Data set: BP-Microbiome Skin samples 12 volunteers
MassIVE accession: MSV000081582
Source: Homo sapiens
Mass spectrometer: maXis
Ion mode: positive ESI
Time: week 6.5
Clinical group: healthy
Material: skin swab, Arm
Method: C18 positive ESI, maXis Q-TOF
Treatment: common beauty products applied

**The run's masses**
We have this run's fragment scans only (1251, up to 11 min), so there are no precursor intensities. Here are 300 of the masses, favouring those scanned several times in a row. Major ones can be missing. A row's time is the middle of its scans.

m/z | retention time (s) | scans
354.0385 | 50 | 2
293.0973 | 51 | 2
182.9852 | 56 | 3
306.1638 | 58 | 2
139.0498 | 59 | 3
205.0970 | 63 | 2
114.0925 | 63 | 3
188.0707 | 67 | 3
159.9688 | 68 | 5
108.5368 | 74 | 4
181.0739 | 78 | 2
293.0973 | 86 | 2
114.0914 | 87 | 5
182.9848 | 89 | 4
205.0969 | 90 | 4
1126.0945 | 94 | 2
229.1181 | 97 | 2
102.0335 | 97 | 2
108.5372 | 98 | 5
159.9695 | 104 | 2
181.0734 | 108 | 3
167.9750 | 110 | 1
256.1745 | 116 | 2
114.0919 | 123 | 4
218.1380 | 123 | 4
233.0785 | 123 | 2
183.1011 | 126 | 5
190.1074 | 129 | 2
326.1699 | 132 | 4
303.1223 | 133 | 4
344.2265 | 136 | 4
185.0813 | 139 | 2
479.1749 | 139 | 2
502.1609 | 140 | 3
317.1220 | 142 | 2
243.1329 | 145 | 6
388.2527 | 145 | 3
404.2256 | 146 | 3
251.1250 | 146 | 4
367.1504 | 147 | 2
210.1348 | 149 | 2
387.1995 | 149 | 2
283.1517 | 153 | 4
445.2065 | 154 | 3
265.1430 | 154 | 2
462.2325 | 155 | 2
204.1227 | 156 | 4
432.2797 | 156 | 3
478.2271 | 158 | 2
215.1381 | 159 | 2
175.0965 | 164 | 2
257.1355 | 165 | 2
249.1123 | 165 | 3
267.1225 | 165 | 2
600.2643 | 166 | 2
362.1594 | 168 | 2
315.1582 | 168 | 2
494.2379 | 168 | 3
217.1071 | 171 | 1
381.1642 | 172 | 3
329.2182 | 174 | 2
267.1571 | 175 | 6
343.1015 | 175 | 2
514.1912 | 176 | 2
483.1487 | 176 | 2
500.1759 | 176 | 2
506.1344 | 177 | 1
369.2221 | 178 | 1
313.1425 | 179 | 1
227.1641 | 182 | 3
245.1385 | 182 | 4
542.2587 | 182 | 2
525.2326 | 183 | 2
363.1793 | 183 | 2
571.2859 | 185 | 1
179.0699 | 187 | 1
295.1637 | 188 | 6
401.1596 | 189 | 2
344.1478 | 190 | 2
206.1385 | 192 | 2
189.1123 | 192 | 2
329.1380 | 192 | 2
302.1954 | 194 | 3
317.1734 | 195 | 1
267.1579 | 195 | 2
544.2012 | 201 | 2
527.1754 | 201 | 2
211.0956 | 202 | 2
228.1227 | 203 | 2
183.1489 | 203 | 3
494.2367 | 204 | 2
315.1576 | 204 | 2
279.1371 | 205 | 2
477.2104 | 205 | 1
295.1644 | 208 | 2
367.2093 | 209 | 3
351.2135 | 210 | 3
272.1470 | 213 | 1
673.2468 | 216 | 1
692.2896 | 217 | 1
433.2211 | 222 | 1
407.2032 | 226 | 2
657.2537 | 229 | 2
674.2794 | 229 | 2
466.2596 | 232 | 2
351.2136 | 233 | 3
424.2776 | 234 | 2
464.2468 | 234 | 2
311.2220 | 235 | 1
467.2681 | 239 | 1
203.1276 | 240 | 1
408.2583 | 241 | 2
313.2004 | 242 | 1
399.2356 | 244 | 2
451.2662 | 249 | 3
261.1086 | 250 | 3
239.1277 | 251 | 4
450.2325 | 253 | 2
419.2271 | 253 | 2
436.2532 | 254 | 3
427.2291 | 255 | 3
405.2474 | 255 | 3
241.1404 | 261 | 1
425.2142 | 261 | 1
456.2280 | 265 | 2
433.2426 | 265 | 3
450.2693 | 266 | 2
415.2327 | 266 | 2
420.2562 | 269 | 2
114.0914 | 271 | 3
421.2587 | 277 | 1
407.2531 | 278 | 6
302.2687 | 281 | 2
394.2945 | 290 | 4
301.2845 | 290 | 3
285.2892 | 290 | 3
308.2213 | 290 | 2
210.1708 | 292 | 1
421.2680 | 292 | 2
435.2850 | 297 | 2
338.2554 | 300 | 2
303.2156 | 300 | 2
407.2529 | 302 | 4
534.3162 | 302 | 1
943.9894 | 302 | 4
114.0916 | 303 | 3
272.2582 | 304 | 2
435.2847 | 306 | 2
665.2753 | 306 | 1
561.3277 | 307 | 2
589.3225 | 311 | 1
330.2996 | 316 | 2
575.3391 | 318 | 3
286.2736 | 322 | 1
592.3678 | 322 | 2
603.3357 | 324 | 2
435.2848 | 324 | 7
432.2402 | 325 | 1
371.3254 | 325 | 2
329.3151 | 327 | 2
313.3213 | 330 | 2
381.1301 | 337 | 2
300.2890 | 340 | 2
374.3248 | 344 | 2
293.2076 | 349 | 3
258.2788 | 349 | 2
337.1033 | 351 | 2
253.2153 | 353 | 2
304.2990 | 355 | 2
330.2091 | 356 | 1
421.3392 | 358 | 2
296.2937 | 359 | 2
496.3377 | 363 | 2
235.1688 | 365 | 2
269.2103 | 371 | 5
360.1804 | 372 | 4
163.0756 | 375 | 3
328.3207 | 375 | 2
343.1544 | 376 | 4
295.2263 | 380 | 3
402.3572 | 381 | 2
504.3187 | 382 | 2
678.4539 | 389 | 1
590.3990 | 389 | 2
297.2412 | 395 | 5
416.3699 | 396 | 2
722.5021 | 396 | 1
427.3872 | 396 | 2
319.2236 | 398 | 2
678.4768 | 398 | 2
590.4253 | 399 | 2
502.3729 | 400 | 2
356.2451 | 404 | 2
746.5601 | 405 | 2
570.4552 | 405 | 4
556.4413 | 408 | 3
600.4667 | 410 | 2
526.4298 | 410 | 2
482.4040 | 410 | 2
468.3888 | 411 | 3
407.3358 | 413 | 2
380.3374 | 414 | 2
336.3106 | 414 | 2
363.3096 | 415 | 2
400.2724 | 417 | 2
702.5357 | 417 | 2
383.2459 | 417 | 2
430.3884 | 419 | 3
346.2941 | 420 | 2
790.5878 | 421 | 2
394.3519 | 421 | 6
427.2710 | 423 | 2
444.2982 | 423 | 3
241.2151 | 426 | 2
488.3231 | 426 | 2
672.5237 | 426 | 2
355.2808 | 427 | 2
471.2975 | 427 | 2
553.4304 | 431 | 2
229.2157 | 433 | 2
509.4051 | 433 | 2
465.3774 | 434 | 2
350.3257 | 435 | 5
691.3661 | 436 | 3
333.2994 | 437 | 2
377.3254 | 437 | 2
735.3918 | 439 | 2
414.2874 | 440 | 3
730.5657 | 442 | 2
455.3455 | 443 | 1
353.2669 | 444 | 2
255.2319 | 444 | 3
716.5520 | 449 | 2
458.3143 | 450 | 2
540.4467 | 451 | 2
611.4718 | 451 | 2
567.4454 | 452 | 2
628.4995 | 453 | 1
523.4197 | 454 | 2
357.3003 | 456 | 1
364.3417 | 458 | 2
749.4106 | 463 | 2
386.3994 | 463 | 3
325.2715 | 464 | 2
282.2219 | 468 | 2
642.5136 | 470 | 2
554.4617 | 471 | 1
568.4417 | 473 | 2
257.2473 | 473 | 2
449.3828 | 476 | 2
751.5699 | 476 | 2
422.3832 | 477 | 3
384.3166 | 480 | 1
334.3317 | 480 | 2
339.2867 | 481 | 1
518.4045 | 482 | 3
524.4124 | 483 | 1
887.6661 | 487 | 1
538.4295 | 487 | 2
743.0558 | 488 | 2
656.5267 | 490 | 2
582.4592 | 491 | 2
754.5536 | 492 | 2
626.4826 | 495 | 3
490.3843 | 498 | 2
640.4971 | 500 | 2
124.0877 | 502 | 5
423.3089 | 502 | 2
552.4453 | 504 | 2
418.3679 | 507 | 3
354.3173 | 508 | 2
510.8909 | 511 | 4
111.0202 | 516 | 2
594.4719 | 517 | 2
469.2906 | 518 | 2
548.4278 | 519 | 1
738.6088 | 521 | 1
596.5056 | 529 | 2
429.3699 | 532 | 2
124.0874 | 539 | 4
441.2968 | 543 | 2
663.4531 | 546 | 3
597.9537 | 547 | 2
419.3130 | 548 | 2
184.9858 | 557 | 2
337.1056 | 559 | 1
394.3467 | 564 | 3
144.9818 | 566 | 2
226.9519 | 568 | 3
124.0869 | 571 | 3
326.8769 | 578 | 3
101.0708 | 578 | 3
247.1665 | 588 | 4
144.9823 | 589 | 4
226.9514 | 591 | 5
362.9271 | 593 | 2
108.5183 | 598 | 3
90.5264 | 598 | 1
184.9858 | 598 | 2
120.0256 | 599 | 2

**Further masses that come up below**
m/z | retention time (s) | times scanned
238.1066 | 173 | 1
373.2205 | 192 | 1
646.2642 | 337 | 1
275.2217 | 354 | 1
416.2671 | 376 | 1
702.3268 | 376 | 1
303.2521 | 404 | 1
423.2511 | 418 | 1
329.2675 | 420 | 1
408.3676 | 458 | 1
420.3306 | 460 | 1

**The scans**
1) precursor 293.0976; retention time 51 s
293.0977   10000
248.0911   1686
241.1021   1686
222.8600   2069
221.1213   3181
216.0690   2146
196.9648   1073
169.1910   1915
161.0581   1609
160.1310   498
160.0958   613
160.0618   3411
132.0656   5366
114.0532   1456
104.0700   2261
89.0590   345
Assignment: Likely EDTA, O=C(O)CN(CCN(CC(=O)O)CC(=O)O)CC(=O)O (C10H16N2O8, [M+H]+).

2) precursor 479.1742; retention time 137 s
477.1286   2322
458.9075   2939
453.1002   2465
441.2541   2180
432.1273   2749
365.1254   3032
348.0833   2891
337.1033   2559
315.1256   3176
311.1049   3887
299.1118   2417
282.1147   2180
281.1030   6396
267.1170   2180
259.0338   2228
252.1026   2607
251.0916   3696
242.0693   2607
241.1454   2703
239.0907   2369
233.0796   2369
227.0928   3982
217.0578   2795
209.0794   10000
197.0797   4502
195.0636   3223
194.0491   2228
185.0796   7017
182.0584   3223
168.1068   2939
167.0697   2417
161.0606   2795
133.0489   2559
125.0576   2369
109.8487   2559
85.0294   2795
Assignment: [M+H]+ of C20H30O13; a weak lead is Kelampayoside A, COc1cc(OC2OC(COC3OCC(O)(CO)C3O)C(O)C(O)C2O)cc(OC)c1OC or something close to it.
Assigned peaks:
- 85.0294 = C4H5O2+
- 133.0489 = C5H9O4+
- 161.0606 = C10H9O2+
- 167.0697 = C9H11O3+
- 185.0796 = C9H13O4+
- 195.0636 = C10H11O4+
- 197.0797 = C10H13O4+
- 209.0794 = C11H13O4+
- 227.0928 = C11H15O5+
- 233.0796 = C13H13O4+
- 239.0907 = C12H15O5+
- 241.1454 = C13H21O4+
- 251.0916 = C13H15O5+
- 281.1030 = C14H17O6+
- 299.1118 = C14H19O7+
- 315.1256 = C11H23O10+
Ranked candidates for C20H30O13 [M+H]+:
- 18% Kelampayoside A, COc1cc(OC2OC(COC3OCC(O)(CO)C3O)C(O)C(O)C2O)cc(OC)c1OC
- 82% other

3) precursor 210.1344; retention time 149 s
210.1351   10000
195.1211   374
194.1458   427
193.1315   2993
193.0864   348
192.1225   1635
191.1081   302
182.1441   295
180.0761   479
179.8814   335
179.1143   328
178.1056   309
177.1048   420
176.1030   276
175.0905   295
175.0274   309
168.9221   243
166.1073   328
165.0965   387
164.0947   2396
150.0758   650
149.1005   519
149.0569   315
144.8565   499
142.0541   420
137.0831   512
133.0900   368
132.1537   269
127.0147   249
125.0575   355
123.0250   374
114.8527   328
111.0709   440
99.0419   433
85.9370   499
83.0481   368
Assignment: Tentatively minoxidil, N=c1nc(N2CCCCC2)cc(N)n1O (C9H15N5O, [M+H]+).

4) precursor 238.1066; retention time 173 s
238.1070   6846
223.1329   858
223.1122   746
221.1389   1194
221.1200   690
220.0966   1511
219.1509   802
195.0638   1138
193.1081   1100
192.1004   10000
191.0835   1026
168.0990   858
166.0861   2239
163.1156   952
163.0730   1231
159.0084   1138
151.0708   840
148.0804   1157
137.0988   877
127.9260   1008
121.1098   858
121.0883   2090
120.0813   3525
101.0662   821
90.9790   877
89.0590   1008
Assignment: [M+H]+ of C12H15NO4; a weak lead is N-lactoyl-phenylalanine, CC(O)C(=O)NC(Cc1ccccc1)C(=O)O or something close to it. Likely class: Carboxylic acids and derivatives.
Assigned peaks:
- 89.0590 = C4H9O2+
- 120.0813 = C8H10N+
- 166.0861 = C9H12NO2+ loss of C3H4O2
- 192.1004 = C11H14NO2+ loss of CH2O2
- 195.0638 = C10H11O4+ loss of C2H5N
- 220.0966 = C12H14NO3+ loss of H2O
- 238.1070 = C12H16NO4+ (precursor)
Ranked candidates for C12H15NO4 [M+H]+:
- 43% N-lactoyl-phenylalanine, CC(O)C(=O)NC(Cc1ccccc1)C(=O)O
- 8% 3-hydroxypropionyl phenylalanine, O=C(CCO)NC(Cc1ccccc1)C(=O)O
- 49% other

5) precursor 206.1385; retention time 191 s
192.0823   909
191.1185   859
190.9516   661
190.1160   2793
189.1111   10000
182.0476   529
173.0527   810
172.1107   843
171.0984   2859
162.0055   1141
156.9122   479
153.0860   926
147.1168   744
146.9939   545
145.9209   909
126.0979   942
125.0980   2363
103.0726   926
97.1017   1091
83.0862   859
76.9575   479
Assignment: Likely Azelaic acid, O=C(O)CCCCCCCC(=O)O (C9H16O4, [M+NH4]+). Likely class: Fatty Acyls. This scan alone may not settle the call.
Assigned peaks:
- 83.0862 = C6H11+
- 97.1017 = C7H13+
- 189.1111 = C9H17O4+ loss of NH3
Ranked candidates for C9H16O4 [M+NH4]+:
- 84% Azelaic acid, O=C(O)CCCCCCCC(=O)O
- 16% other

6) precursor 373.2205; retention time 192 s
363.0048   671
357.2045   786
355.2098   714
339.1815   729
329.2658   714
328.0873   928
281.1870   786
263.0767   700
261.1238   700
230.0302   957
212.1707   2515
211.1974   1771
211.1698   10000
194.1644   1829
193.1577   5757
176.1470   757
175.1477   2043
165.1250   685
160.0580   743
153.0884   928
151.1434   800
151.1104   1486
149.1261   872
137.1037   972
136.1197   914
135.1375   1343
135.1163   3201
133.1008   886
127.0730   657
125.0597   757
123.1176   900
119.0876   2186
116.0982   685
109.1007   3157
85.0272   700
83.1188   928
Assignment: [M+H]+ of C19H32O7; a weak lead is CC1=C(CCC(C)OC2OC(CO)C(O)C(O)C2O)C(C)(C)CC(=O)C1 or something close to it. Likely class: Fatty Acyls.
Assigned peaks:
- 85.0272 = C4H5O2+
- 109.1007 = C8H13+
- 123.1176 = C9H15+
- 125.0597 = C7H9O2+
- 133.1008 = C10H13+
- 135.1163 = C10H15+
- 151.1104 = C10H15O+
- 175.1477 = C13H19+
- 193.1577 = C13H21O+
- 211.1698 = C13H23O2+
- 339.1815 = C18H27O6+
- 355.2098 = C19H31O6+ loss of H2O

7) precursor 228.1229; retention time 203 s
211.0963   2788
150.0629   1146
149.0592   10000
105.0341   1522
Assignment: Likely 2-(2-Hydroxyethoxy)ethyl benzoate, O=C(OCCOCCO)c1ccccc1 (C11H14O4, [M+NH4]+). Likely class: Benzene and substituted derivatives. This scan alone may not settle the call.
Assigned peaks:
- 105.0341 = C7H5O+ benzoyl
- 149.0592 = C9H9O2+ (piece *CCOC(=O)c1ccccc1)
- 211.0963 = C11H15O4+ loss of NH3
Ranked candidates for C11H14O4 [M+NH4]+:
- 71% 2-(2-Hydroxyethoxy)ethyl benzoate, O=C(OCCOCCO)c1ccccc1
- 29% other

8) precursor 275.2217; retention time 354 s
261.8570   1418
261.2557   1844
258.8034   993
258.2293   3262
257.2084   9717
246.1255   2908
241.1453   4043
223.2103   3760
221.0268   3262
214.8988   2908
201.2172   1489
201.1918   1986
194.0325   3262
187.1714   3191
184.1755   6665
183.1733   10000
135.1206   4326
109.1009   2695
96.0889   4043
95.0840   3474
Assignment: [M+H]+ of MG 12:0, C15H30O4. Much of the strong signal is not assigned to this ion.

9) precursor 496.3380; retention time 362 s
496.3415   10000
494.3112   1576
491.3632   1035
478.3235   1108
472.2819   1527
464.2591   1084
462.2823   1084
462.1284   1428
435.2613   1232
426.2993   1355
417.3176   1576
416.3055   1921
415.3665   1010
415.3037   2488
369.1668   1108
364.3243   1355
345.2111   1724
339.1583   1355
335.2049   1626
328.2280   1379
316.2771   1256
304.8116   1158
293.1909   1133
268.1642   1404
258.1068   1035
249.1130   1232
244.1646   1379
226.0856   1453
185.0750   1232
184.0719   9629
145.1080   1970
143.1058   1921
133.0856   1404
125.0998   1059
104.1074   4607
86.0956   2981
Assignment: [M+H]+ of LPC 16:0, C24H50NO7P (rule-based lipid annotation).
Assigned peaks:
- 86.0956 = C5H12N+
- 104.1074 = C5H14NO+
- 143.1058 = C8H15O2+
- 184.0719 = C5H15NO4P+
- 249.1130 = C14H17O4+
- 339.1583 = C14H28O7P+
- 426.2993 = C20H45NO6P+ loss of C4H6O
- 496.3415 = C24H51NO7P+ (precursor)

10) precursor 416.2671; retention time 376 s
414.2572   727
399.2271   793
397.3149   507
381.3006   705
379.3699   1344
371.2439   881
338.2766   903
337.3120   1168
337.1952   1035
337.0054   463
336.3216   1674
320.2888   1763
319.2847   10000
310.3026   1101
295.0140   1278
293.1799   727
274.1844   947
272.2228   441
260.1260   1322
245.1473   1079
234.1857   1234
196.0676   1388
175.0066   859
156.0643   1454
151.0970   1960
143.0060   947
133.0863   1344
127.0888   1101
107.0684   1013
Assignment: [M+NH4]+ of C18H38O7S; a weak lead is 2-[2-(2-dodecoxyethoxy)ethoxy]ethyl hydrogen sulfate, CCCCCCCCCCCCOCCOCCOCCOS(=O)(=O)O or something close to it. This scan alone may not settle the call.
Assigned peaks:
- 133.0863 = C6H13O3+
- 151.0970 = C6H15O4+
- 156.0643 = C7H10NO3+
- 175.0066 = C6H7O4S+
- 234.1857 = C15H24NO+
- 272.2228 = C15H30NO3+
- 319.2847 = C18H39O4+ loss of H3NO3S

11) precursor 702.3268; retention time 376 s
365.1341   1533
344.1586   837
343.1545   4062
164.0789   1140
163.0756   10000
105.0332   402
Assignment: Tentatively Di(propylene glycol) dibenzoate, CC(COCC(C)OC(=O)c1ccccc1)OC(=O)c1ccccc1 (C20H22O5, [2M+NH4]+). Likely class: Benzene and substituted derivatives. This ion alone may not settle the call.
Assigned peaks:
- 105.0332 = C7H5O+
- 163.0756 = C10H11O2+
- 343.1545 = C20H23O5+
- 365.1341 = C29H17+

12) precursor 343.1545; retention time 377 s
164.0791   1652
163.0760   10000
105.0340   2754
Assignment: Elutes with scan 11, and together they fit one molecule, C20H22O5, as [2M+NH4]+ there and [M+H]+ here. Tentatively Di(propylene glycol) dibenzoate, CC(COCC(C)OC(=O)c1ccccc1)OC(=O)c1ccccc1 (C20H22O5, [M+H]+). Likely class: Benzene and substituted derivatives.
Assigned peaks:
- 105.0340 = C7H5O+
- 163.0760 = C10H11O2+
Ranked candidates for C20H22O5 [M+H]+:
- 61% Di(propylene glycol) dibenzoate, CC(COCC(C)OC(=O)c1ccccc1)OC(=O)c1ccccc1
- 11% 2-(2-benzoyloxypropoxy)propyl benzoate, CC(COC(=O)c1ccccc1)OCC(C)OC(=O)c1ccccc1
- 10% 3-(3-benzoyloxypropoxy)propyl benzoate, O=C(OCCCOCCCOC(=O)c1ccccc1)c1ccccc1
- 9% 2-(1-benzoyloxypropan-2-yloxy)propyl benzoate, CC(COC(=O)c1ccccc1)OC(C)COC(=O)c1ccccc1
- 9% other

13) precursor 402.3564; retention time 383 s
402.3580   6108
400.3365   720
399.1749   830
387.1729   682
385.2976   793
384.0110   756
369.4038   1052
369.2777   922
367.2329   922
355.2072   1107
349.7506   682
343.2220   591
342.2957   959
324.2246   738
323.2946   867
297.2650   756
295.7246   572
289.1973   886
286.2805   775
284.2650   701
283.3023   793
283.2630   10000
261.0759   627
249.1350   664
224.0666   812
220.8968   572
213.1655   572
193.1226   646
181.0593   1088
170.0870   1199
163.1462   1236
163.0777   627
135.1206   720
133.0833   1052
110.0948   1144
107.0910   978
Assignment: [M]+ of C23H48NO4; a weak lead is 2-hexadecanoyloxyethyl-bis(2-hydroxyethyl)-methylazanium, CCCCCCCCCCCCCCCC(=O)OCC[N+](C)(CCO)CCO or something close to it. This scan alone may not settle the call.
Assigned peaks:
- 193.1226 = C12H17O2+
- 213.1655 = C16H21+
- 283.2630 = C18H35O2+
- 323.2946 = C21H39O2+
- 402.3580 = C23H48NO4+ (precursor)

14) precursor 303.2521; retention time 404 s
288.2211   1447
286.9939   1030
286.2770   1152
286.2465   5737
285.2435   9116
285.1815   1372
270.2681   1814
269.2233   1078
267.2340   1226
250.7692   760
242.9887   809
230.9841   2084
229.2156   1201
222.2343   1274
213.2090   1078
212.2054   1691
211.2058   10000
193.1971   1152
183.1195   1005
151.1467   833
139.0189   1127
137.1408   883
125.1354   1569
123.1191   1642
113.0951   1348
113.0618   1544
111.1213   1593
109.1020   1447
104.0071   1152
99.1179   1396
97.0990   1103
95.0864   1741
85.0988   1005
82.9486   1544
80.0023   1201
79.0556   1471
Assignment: A weak lead: MG 14:0, C17H34O4, [M+H]+. Much of the strong signal is not assigned to this ion.

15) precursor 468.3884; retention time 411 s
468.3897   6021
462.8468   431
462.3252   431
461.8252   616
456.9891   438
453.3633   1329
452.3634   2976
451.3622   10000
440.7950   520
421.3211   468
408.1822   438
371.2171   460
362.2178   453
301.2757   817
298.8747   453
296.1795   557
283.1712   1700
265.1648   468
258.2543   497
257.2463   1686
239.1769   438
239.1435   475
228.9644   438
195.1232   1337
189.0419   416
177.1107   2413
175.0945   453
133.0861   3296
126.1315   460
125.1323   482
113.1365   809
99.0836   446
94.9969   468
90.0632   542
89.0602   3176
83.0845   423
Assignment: [M+NH4]+ of C24H50O7; a weak lead is Hexaethylene glycol monododecyl ether, CCCCCCCCCCCCOCCOCCOCCOCCOCCOCCO or something close to it. Likely class: Organooxygen compounds.
Assigned peaks:
- 83.0845 = C6H11+
- 125.1323 = C9H17+
- 195.1232 = C8H19O5+
- 257.2463 = C16H33O2+
- 451.3622 = C24H51O7+ loss of NH3
- 468.3897 = C24H54NO7+ (precursor)

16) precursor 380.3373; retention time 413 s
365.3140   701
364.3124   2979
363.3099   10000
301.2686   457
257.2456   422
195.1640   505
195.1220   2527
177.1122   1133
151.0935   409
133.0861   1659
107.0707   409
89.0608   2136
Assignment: [M+NH4]+ of C20H42O5; probably 3,6,9,12-Tetraoxatetracosan-1-ol, CCCCCCCCCCCCOCCOCCOCCOCCO or a near isomer. Likely class: Organooxygen compounds.
Assigned peaks:
- 107.0707 = C4H11O3+
- 195.1220 = C8H19O5+
- 363.3099 = C20H43O5+ loss of NH3

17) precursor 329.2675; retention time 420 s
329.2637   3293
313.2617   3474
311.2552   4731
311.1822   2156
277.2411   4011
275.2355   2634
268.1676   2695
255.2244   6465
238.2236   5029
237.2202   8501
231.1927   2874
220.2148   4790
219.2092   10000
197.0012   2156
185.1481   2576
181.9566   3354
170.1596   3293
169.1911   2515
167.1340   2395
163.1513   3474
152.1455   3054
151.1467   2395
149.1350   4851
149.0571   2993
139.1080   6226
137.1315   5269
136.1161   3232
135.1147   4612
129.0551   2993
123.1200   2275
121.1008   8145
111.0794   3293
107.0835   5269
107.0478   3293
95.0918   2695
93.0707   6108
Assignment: Likely the lipid MG 16:1 (C19H36O4, [M+H]+). Much of the strong signal is not assigned to this ion.

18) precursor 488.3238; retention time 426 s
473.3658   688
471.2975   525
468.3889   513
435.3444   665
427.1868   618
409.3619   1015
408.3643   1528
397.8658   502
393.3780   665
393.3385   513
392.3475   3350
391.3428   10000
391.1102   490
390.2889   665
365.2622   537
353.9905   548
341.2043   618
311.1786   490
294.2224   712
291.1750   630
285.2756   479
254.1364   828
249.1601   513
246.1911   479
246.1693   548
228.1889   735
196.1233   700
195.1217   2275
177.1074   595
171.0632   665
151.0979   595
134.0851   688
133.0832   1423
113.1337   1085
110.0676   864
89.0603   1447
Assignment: [M+NH4]+ of C22H46O8S; a weak lead is CCCCCCCCCCCCCCOCCOCCOCCOCCOS(=O)(=O)O or something close to it. Likely class: Organic sulfuric acids and derivatives. This scan alone may not settle the call.
Assigned peaks:
- 89.0603 = C4H9O2+
- 113.1337 = C8H17+
- 246.1693 = C12H24NO4+
- 391.3428 = C22H47O5+ loss of H3NO3S
- 471.2975 = C22H47O8S+ loss of NH3

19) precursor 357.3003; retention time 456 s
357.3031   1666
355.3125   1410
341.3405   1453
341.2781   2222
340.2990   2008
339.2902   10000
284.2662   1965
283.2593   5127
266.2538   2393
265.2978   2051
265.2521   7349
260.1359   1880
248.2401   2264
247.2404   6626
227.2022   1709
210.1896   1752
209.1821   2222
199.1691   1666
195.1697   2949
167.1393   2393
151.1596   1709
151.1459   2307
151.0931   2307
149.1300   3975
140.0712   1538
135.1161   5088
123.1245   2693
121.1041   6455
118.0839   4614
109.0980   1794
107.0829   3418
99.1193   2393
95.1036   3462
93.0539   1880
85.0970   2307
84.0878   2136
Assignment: A weak lead: MG 18:1, C21H40O4, [M+H]+. Much of the strong signal is not assigned to this ion.

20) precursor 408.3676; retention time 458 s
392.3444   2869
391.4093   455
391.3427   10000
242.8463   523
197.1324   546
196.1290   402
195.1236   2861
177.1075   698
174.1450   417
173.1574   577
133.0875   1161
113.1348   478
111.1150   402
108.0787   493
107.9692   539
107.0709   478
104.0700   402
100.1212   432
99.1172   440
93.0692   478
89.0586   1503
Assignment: [M+NH4]+ of C22H46O5; a weak lead is 2-[2-[2-(2-tetradecoxyethoxy)ethoxy]ethoxy]ethanol, CCCCCCCCCCCCCCOCCOCCOCCOCCO or something close to it. Likely class: Organooxygen compounds.
Assigned peaks:
- 93.0692 = C7H9+
- 99.1172 = C7H15+
- 107.0709 = C4H11O3+
- 195.1236 = C8H19O5+
- 391.3427 = C22H47O5+ loss of NH3

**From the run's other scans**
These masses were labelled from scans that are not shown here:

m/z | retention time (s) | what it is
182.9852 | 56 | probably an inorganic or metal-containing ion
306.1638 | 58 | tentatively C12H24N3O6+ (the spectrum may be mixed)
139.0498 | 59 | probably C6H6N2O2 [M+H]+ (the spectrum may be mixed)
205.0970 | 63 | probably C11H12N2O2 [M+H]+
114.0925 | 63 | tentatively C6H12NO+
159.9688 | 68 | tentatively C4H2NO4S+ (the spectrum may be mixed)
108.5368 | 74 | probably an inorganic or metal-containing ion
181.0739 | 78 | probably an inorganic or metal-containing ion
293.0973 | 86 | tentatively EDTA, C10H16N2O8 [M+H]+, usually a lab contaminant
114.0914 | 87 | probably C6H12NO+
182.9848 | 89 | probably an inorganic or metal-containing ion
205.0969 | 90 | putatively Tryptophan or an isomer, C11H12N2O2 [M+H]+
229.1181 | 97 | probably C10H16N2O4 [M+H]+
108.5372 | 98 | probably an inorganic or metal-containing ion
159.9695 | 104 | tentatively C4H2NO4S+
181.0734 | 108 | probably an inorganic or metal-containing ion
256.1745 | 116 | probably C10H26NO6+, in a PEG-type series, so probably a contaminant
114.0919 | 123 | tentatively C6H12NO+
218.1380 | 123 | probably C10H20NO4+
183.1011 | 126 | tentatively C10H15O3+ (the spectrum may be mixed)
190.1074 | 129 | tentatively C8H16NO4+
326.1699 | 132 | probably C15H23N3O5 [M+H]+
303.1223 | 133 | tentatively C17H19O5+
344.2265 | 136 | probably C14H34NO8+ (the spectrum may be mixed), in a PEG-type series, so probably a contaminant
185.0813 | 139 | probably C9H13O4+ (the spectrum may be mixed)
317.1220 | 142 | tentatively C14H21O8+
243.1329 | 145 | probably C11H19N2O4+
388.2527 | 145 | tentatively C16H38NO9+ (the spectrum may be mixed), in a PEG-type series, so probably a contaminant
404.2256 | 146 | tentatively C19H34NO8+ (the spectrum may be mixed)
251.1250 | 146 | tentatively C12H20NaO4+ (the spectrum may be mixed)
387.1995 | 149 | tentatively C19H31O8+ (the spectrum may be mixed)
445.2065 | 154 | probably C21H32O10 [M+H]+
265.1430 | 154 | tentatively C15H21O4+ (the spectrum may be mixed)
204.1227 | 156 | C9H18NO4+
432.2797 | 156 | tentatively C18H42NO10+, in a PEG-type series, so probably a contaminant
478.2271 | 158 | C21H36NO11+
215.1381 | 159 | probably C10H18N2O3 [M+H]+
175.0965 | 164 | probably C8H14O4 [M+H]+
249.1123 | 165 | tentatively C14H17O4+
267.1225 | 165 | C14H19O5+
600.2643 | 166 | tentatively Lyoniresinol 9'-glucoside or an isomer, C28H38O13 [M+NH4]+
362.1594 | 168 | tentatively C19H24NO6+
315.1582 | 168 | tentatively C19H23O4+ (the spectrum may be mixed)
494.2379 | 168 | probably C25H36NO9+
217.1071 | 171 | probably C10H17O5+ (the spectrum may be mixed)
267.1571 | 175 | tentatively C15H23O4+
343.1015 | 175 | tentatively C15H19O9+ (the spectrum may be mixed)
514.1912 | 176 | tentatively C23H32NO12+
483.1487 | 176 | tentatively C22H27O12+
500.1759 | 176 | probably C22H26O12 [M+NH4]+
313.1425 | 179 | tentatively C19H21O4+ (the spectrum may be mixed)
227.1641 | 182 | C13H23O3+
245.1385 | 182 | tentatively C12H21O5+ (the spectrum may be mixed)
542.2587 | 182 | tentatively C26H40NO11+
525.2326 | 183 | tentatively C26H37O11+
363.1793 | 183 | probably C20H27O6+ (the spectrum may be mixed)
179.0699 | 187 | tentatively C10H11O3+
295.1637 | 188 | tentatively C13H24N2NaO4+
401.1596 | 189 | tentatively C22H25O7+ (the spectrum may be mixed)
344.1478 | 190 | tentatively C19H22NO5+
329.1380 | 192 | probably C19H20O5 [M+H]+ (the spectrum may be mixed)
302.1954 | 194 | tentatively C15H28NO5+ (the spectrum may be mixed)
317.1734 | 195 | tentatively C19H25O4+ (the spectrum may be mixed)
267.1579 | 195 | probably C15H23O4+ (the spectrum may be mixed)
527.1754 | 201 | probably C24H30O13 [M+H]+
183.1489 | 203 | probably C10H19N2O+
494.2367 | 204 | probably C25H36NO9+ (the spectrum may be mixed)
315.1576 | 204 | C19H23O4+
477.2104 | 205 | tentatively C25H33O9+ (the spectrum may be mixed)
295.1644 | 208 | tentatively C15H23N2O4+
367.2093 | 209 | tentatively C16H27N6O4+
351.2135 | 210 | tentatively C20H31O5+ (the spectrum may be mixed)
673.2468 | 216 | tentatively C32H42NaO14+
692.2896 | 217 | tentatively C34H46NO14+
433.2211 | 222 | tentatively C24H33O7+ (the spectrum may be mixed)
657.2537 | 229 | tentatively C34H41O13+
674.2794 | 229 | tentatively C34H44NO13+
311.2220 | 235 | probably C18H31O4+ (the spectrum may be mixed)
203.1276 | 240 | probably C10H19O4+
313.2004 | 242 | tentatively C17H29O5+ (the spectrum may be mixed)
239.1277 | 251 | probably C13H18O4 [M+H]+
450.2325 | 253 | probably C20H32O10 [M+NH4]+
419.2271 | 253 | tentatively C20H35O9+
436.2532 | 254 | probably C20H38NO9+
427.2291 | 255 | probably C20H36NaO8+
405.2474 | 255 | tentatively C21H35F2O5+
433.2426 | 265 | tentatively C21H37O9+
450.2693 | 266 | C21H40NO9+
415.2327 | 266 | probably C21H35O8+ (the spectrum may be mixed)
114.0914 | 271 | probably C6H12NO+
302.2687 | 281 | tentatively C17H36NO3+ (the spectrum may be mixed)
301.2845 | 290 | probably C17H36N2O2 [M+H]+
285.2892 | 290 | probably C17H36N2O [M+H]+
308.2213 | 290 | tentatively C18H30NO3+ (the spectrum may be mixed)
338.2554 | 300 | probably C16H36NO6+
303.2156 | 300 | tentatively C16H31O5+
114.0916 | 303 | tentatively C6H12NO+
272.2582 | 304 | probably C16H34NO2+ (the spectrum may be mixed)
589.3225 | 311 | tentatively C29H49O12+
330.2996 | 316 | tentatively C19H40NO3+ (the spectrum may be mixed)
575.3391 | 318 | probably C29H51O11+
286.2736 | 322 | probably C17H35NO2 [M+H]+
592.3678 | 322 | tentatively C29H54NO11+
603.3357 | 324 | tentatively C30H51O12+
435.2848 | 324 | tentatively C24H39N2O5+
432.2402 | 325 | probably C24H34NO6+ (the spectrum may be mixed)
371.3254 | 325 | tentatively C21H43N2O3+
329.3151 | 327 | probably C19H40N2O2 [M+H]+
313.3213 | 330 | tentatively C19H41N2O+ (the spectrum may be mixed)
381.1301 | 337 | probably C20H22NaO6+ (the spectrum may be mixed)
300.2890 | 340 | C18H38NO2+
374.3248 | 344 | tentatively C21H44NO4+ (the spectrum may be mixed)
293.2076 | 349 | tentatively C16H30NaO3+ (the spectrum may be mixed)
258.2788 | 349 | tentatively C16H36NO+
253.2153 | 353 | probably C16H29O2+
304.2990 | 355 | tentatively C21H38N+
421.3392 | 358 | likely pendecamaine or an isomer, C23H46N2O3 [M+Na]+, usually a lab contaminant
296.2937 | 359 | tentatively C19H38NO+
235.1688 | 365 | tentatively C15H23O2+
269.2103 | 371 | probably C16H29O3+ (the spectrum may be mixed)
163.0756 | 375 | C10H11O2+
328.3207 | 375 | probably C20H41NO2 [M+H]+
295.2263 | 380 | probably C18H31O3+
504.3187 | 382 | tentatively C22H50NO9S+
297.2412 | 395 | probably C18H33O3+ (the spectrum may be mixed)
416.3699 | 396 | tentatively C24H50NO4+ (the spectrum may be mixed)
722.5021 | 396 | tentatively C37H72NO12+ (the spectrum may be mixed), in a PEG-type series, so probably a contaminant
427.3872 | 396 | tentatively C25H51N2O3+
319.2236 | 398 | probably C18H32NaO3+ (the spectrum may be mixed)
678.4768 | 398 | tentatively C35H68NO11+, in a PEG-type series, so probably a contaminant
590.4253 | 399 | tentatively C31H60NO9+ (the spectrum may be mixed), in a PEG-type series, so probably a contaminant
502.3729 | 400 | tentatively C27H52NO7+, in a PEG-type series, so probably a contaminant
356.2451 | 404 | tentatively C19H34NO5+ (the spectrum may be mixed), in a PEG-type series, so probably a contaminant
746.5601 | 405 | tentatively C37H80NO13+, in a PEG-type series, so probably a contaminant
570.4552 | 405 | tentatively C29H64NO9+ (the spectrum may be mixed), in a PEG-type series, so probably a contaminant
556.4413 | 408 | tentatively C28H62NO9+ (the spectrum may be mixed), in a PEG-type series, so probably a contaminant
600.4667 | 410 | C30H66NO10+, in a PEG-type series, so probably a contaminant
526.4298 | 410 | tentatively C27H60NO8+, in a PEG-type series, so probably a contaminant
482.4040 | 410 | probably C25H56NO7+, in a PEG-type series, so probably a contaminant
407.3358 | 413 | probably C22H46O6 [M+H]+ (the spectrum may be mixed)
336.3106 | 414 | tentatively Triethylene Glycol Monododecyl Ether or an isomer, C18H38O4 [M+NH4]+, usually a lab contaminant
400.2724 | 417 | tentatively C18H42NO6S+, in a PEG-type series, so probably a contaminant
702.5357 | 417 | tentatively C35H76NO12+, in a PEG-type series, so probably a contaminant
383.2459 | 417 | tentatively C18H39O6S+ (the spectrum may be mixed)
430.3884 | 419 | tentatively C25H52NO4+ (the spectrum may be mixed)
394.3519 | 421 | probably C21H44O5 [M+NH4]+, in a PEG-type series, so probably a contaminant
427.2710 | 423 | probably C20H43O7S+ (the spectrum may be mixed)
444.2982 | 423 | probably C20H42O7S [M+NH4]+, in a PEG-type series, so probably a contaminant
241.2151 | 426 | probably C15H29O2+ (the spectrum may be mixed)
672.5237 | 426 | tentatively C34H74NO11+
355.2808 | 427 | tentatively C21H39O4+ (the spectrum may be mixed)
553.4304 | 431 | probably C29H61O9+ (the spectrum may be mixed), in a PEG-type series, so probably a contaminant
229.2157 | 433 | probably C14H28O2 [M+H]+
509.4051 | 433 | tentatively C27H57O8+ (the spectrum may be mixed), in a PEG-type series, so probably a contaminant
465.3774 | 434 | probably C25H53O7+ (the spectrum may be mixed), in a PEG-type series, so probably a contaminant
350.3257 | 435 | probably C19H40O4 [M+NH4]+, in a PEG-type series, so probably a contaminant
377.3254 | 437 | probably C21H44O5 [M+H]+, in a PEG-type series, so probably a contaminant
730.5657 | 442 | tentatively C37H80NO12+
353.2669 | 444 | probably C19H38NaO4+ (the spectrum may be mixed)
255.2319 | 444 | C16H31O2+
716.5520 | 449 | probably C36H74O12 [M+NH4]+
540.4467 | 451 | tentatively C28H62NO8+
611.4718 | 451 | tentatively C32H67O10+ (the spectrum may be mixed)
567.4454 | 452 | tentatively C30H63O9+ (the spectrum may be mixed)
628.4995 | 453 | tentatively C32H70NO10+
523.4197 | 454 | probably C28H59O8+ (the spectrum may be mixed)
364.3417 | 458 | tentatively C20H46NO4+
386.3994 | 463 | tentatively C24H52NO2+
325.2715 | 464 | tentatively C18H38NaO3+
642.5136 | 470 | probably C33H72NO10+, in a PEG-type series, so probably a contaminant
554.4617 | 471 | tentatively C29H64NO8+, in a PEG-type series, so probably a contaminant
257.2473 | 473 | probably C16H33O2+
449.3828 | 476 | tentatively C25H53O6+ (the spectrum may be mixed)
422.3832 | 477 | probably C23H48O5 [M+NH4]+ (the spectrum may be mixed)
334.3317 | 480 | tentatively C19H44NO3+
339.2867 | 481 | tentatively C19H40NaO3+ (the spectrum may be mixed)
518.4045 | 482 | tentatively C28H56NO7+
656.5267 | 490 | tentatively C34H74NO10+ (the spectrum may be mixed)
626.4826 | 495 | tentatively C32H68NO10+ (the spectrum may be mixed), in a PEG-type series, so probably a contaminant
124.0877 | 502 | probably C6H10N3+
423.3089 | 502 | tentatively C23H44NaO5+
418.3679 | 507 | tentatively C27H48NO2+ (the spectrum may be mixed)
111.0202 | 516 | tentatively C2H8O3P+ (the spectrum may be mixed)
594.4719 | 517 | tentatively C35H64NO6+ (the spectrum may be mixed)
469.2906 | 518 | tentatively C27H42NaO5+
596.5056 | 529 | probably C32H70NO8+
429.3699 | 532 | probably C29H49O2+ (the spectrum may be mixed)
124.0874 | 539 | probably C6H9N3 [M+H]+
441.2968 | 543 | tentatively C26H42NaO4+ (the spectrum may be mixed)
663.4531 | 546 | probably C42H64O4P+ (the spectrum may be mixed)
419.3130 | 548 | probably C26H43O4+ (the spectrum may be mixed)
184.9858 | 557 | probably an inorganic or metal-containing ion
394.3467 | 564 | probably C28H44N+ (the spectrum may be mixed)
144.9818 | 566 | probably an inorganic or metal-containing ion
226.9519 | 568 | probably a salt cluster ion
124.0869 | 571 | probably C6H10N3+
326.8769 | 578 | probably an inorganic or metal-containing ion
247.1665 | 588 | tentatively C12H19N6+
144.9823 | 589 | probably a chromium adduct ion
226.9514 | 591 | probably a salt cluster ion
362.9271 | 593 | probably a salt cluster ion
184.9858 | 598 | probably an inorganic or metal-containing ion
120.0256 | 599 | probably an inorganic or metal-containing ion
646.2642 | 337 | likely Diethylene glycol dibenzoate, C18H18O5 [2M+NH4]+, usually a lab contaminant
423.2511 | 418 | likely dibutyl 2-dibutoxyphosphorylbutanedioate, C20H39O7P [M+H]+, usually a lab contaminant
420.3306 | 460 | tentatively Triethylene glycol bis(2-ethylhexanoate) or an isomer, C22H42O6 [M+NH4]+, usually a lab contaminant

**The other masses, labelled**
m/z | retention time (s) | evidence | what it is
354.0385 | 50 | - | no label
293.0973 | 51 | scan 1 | likely EDTA, C10H16N2O8 [M+H]+, usually a lab contaminant
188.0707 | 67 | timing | probably [M+H-NH3]+ of the molecule that gives 205.0970 (C11H12N2O2)
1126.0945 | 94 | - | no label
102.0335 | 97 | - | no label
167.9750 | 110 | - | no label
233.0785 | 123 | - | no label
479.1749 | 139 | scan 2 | tentatively Kelampayoside A or an isomer, C20H30O13 [M+H]+
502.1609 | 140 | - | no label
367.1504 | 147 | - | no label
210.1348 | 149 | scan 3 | tentatively minoxidil, C9H15N5O [M+H]+
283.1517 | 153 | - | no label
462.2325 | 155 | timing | probably [M+NH4]+ of the molecule that gives 445.2065 (C21H32O10)
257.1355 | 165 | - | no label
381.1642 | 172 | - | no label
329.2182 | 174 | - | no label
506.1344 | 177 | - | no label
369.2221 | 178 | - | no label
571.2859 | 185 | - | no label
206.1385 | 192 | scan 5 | likely Azelaic acid, C9H16O4 [M+NH4]+
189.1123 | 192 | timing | probably [M+H]+ of the molecule that gives 206.1385 (likely Azelaic acid)
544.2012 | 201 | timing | probably [M+NH4]+ of the molecule that gives 527.1754 (C24H30O13)
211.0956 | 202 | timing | probably [M+H]+ of the molecule that gives 228.1227 (likely 2-(2-Hydroxyethoxy)ethyl benzoate), usually a lab contaminant
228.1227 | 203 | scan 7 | likely 2-(2-Hydroxyethoxy)ethyl benzoate, C11H14O4 [M+NH4]+, usually a lab contaminant
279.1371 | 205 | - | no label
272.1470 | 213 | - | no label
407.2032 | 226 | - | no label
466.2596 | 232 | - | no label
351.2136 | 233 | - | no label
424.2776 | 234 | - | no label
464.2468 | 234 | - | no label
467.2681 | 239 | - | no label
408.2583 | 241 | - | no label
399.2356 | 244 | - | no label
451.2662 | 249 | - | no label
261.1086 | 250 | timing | probably [M+Na]+ of the molecule that gives 239.1277 (C13H18O4)
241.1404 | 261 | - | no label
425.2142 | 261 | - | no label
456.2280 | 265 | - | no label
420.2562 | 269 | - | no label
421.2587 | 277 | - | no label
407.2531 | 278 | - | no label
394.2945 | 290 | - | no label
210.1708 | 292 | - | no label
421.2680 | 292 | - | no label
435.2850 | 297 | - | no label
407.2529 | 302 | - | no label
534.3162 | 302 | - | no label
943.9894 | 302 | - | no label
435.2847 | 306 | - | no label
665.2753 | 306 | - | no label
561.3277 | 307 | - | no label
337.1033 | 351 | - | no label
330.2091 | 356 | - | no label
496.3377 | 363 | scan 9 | LPC 16:0, C24H50NO7P [M+H]+
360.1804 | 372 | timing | probably [M+NH4]+ of the molecule that gives 343.1544 (tentatively Di(propylene glycol) dibenzoate), usually a lab contaminant
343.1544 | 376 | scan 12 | tentatively Di(propylene glycol) dibenzoate, C20H22O5 [M+H]+, usually a lab contaminant
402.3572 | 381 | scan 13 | tentatively 2-hexadecanoyloxyethyl-bis(2-hydroxyethyl)-methylazanium or an isomer, C23H48NO4 [M]+, usually a lab contaminant
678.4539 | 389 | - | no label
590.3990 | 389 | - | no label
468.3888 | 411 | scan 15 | tentatively Hexaethylene glycol monododecyl ether or an isomer, C24H50O7 [M+NH4]+, usually a lab contaminant
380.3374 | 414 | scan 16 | likely 3,6,9,12-Tetraoxatetracosan-1-ol or an isomer, C20H42O5 [M+NH4]+, usually a lab contaminant
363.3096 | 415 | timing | probably [M+H]+ of the molecule that gives 380.3374 (likely 3,6,9,12-Tetraoxatetracosan-1-ol or an isomer), usually a lab contaminant
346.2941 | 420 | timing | probably [M+NH4]+ of the molecule that gives 329.2675 (likely MG 16:1)
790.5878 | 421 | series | probably a PEG-type polymer or detergent, in a series 44.026 Da apart in neutral mass
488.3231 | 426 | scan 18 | tentatively CCCCCCCCCCCCCCOCCOCCOCCOCCOS(=O)(=O)O or an isomer, C22H46O8S [M+NH4]+, usually a lab contaminant
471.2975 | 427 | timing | probably [M+H]+ of the molecule that gives 488.3231 (tentatively CCCCCCCCCCCCCCOCCOCCOCCOCCOS(=O)(=O)O or an isomer), usually a lab contaminant
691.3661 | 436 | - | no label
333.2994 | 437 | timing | probably [M+H]+ of the molecule that gives 350.3257 (C19H40O4), in a PEG-type series, so probably a contaminant
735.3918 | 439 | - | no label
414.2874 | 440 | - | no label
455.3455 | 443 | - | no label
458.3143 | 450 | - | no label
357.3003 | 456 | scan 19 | tentatively MG 18:1, C21H40O4 [M+H]+ (the spectrum may be mixed)
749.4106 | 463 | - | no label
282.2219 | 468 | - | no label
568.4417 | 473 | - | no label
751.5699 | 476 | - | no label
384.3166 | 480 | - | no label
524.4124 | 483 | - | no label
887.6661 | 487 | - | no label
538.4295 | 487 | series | probably a PEG-type polymer or detergent, in a series 44.026 Da apart in neutral mass
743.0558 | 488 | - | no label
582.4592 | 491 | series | probably a PEG-type polymer or detergent, in a series 44.026 Da apart in neutral mass
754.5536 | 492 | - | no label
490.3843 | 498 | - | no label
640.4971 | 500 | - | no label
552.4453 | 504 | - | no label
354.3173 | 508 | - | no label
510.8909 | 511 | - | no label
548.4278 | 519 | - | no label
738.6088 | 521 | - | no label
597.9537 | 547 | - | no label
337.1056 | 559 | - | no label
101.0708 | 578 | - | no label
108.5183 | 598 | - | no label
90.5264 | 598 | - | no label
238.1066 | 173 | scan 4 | tentatively N-lactoyl-phenylalanine or an isomer, C12H15NO4 [M+H]+
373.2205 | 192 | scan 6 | tentatively CC1=C(CCC(C)OC2OC(CO)C(O)C(O)C2O)C(C)(C)CC(=O)C1 or an isomer, C19H32O7 [M+H]+
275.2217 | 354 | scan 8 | likely MG 12:0, C15H30O4 [M+H]+ (the spectrum may be mixed)
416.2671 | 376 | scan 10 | tentatively 2-[2-(2-dodecoxyethoxy)ethoxy]ethyl hydrogen sulfate or an isomer, C18H38O7S [M+NH4]+, usually a lab contaminant
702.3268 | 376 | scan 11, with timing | probably [2M+NH4]+ of the molecule that gives 343.1544 (tentatively Di(propylene glycol) dibenzoate), usually a lab contaminant
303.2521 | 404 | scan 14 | tentatively MG 14:0, C17H34O4 [M+H]+ (the spectrum may be mixed)
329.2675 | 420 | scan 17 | likely MG 16:1, C19H36O4 [M+H]+ (the spectrum may be mixed)
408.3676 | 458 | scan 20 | tentatively 2-[2-[2-(2-tetradecoxyethoxy)ethoxy]ethoxy]ethanol or an isomer, C22H46O5 [M+NH4]+, usually a lab contaminant

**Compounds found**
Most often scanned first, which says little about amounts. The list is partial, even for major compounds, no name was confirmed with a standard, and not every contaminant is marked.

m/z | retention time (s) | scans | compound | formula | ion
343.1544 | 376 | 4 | tentatively Di(propylene glycol) dibenzoate, usually a lab contaminant | C20H22O5 | [M+H]+
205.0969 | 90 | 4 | putatively Tryptophan or an isomer | C11H12N2O2 | [M+H]+
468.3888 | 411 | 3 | tentatively Hexaethylene glycol monododecyl ether or an isomer, usually a lab contaminant | C24H50O7 | [M+NH4]+
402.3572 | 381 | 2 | tentatively 2-hexadecanoyloxyethyl-bis(2-hydroxyethyl)-methylazanium or an isomer, usually a lab contaminant | C23H48NO4 | [M]+
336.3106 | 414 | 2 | tentatively Triethylene Glycol Monododecyl Ether or an isomer, usually a lab contaminant | C18H38O4 | [M+NH4]+
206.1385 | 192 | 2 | likely Azelaic acid | C9H16O4 | [M+NH4]+
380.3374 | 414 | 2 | likely 3,6,9,12-Tetraoxatetracosan-1-ol or an isomer, usually a lab contaminant | C20H42O5 | [M+NH4]+
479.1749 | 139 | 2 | tentatively Kelampayoside A or an isomer | C20H30O13 | [M+H]+
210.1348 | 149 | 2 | tentatively minoxidil | C9H15N5O | [M+H]+
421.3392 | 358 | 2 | likely pendecamaine or an isomer, usually a lab contaminant | C23H46N2O3 | [M+Na]+
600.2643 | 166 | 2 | tentatively Lyoniresinol 9'-glucoside or an isomer | C28H38O13 | [M+NH4]+
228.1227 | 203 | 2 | likely 2-(2-Hydroxyethoxy)ethyl benzoate, usually a lab contaminant | C11H14O4 | [M+NH4]+
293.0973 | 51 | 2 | likely EDTA, usually a lab contaminant | C10H16N2O8 | [M+H]+
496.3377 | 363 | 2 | LPC 16:0 | C24H50NO7P | [M+H]+
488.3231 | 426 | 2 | tentatively CCCCCCCCCCCCCCOCCOCCOCCOCCOS(=O)(=O)O or an isomer, usually a lab contaminant | C22H46O8S | [M+NH4]+
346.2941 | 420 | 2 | likely MG 16:1 (the spectrum may be mixed) | C19H36O4 | probably [M+NH4]+
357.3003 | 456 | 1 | tentatively MG 18:1 (the spectrum may be mixed) | C21H40O4 | [M+H]+
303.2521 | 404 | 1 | tentatively MG 14:0 (the spectrum may be mixed) | C17H34O4 | [M+H]+
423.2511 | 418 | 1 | likely dibutyl 2-dibutoxyphosphorylbutanedioate, usually a lab contaminant | C20H39O7P | [M+H]+
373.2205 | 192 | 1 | tentatively CC1=C(CCC(C)OC2OC(CO)C(O)C(O)C2O)C(C)(C)CC(=O)C1 or an isomer | C19H32O7 | [M+H]+
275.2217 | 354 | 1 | likely MG 12:0 (the spectrum may be mixed) | C15H30O4 | [M+H]+
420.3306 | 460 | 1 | tentatively Triethylene glycol bis(2-ethylhexanoate) or an isomer, usually a lab contaminant | C22H42O6 | [M+NH4]+
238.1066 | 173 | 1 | tentatively N-lactoyl-phenylalanine or an isomer | C12H15NO4 | [M+H]+
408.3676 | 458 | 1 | tentatively 2-[2-[2-(2-tetradecoxyethoxy)ethoxy]ethoxy]ethanol or an isomer, usually a lab contaminant | C22H46O5 | [M+NH4]+
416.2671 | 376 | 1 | tentatively 2-[2-(2-dodecoxyethoxy)ethoxy]ethyl hydrogen sulfate or an isomer, usually a lab contaminant | C18H38O7S | [M+NH4]+
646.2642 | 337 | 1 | likely Diethylene glycol dibenzoate, usually a lab contaminant | C18H18O5 | [2M+NH4]+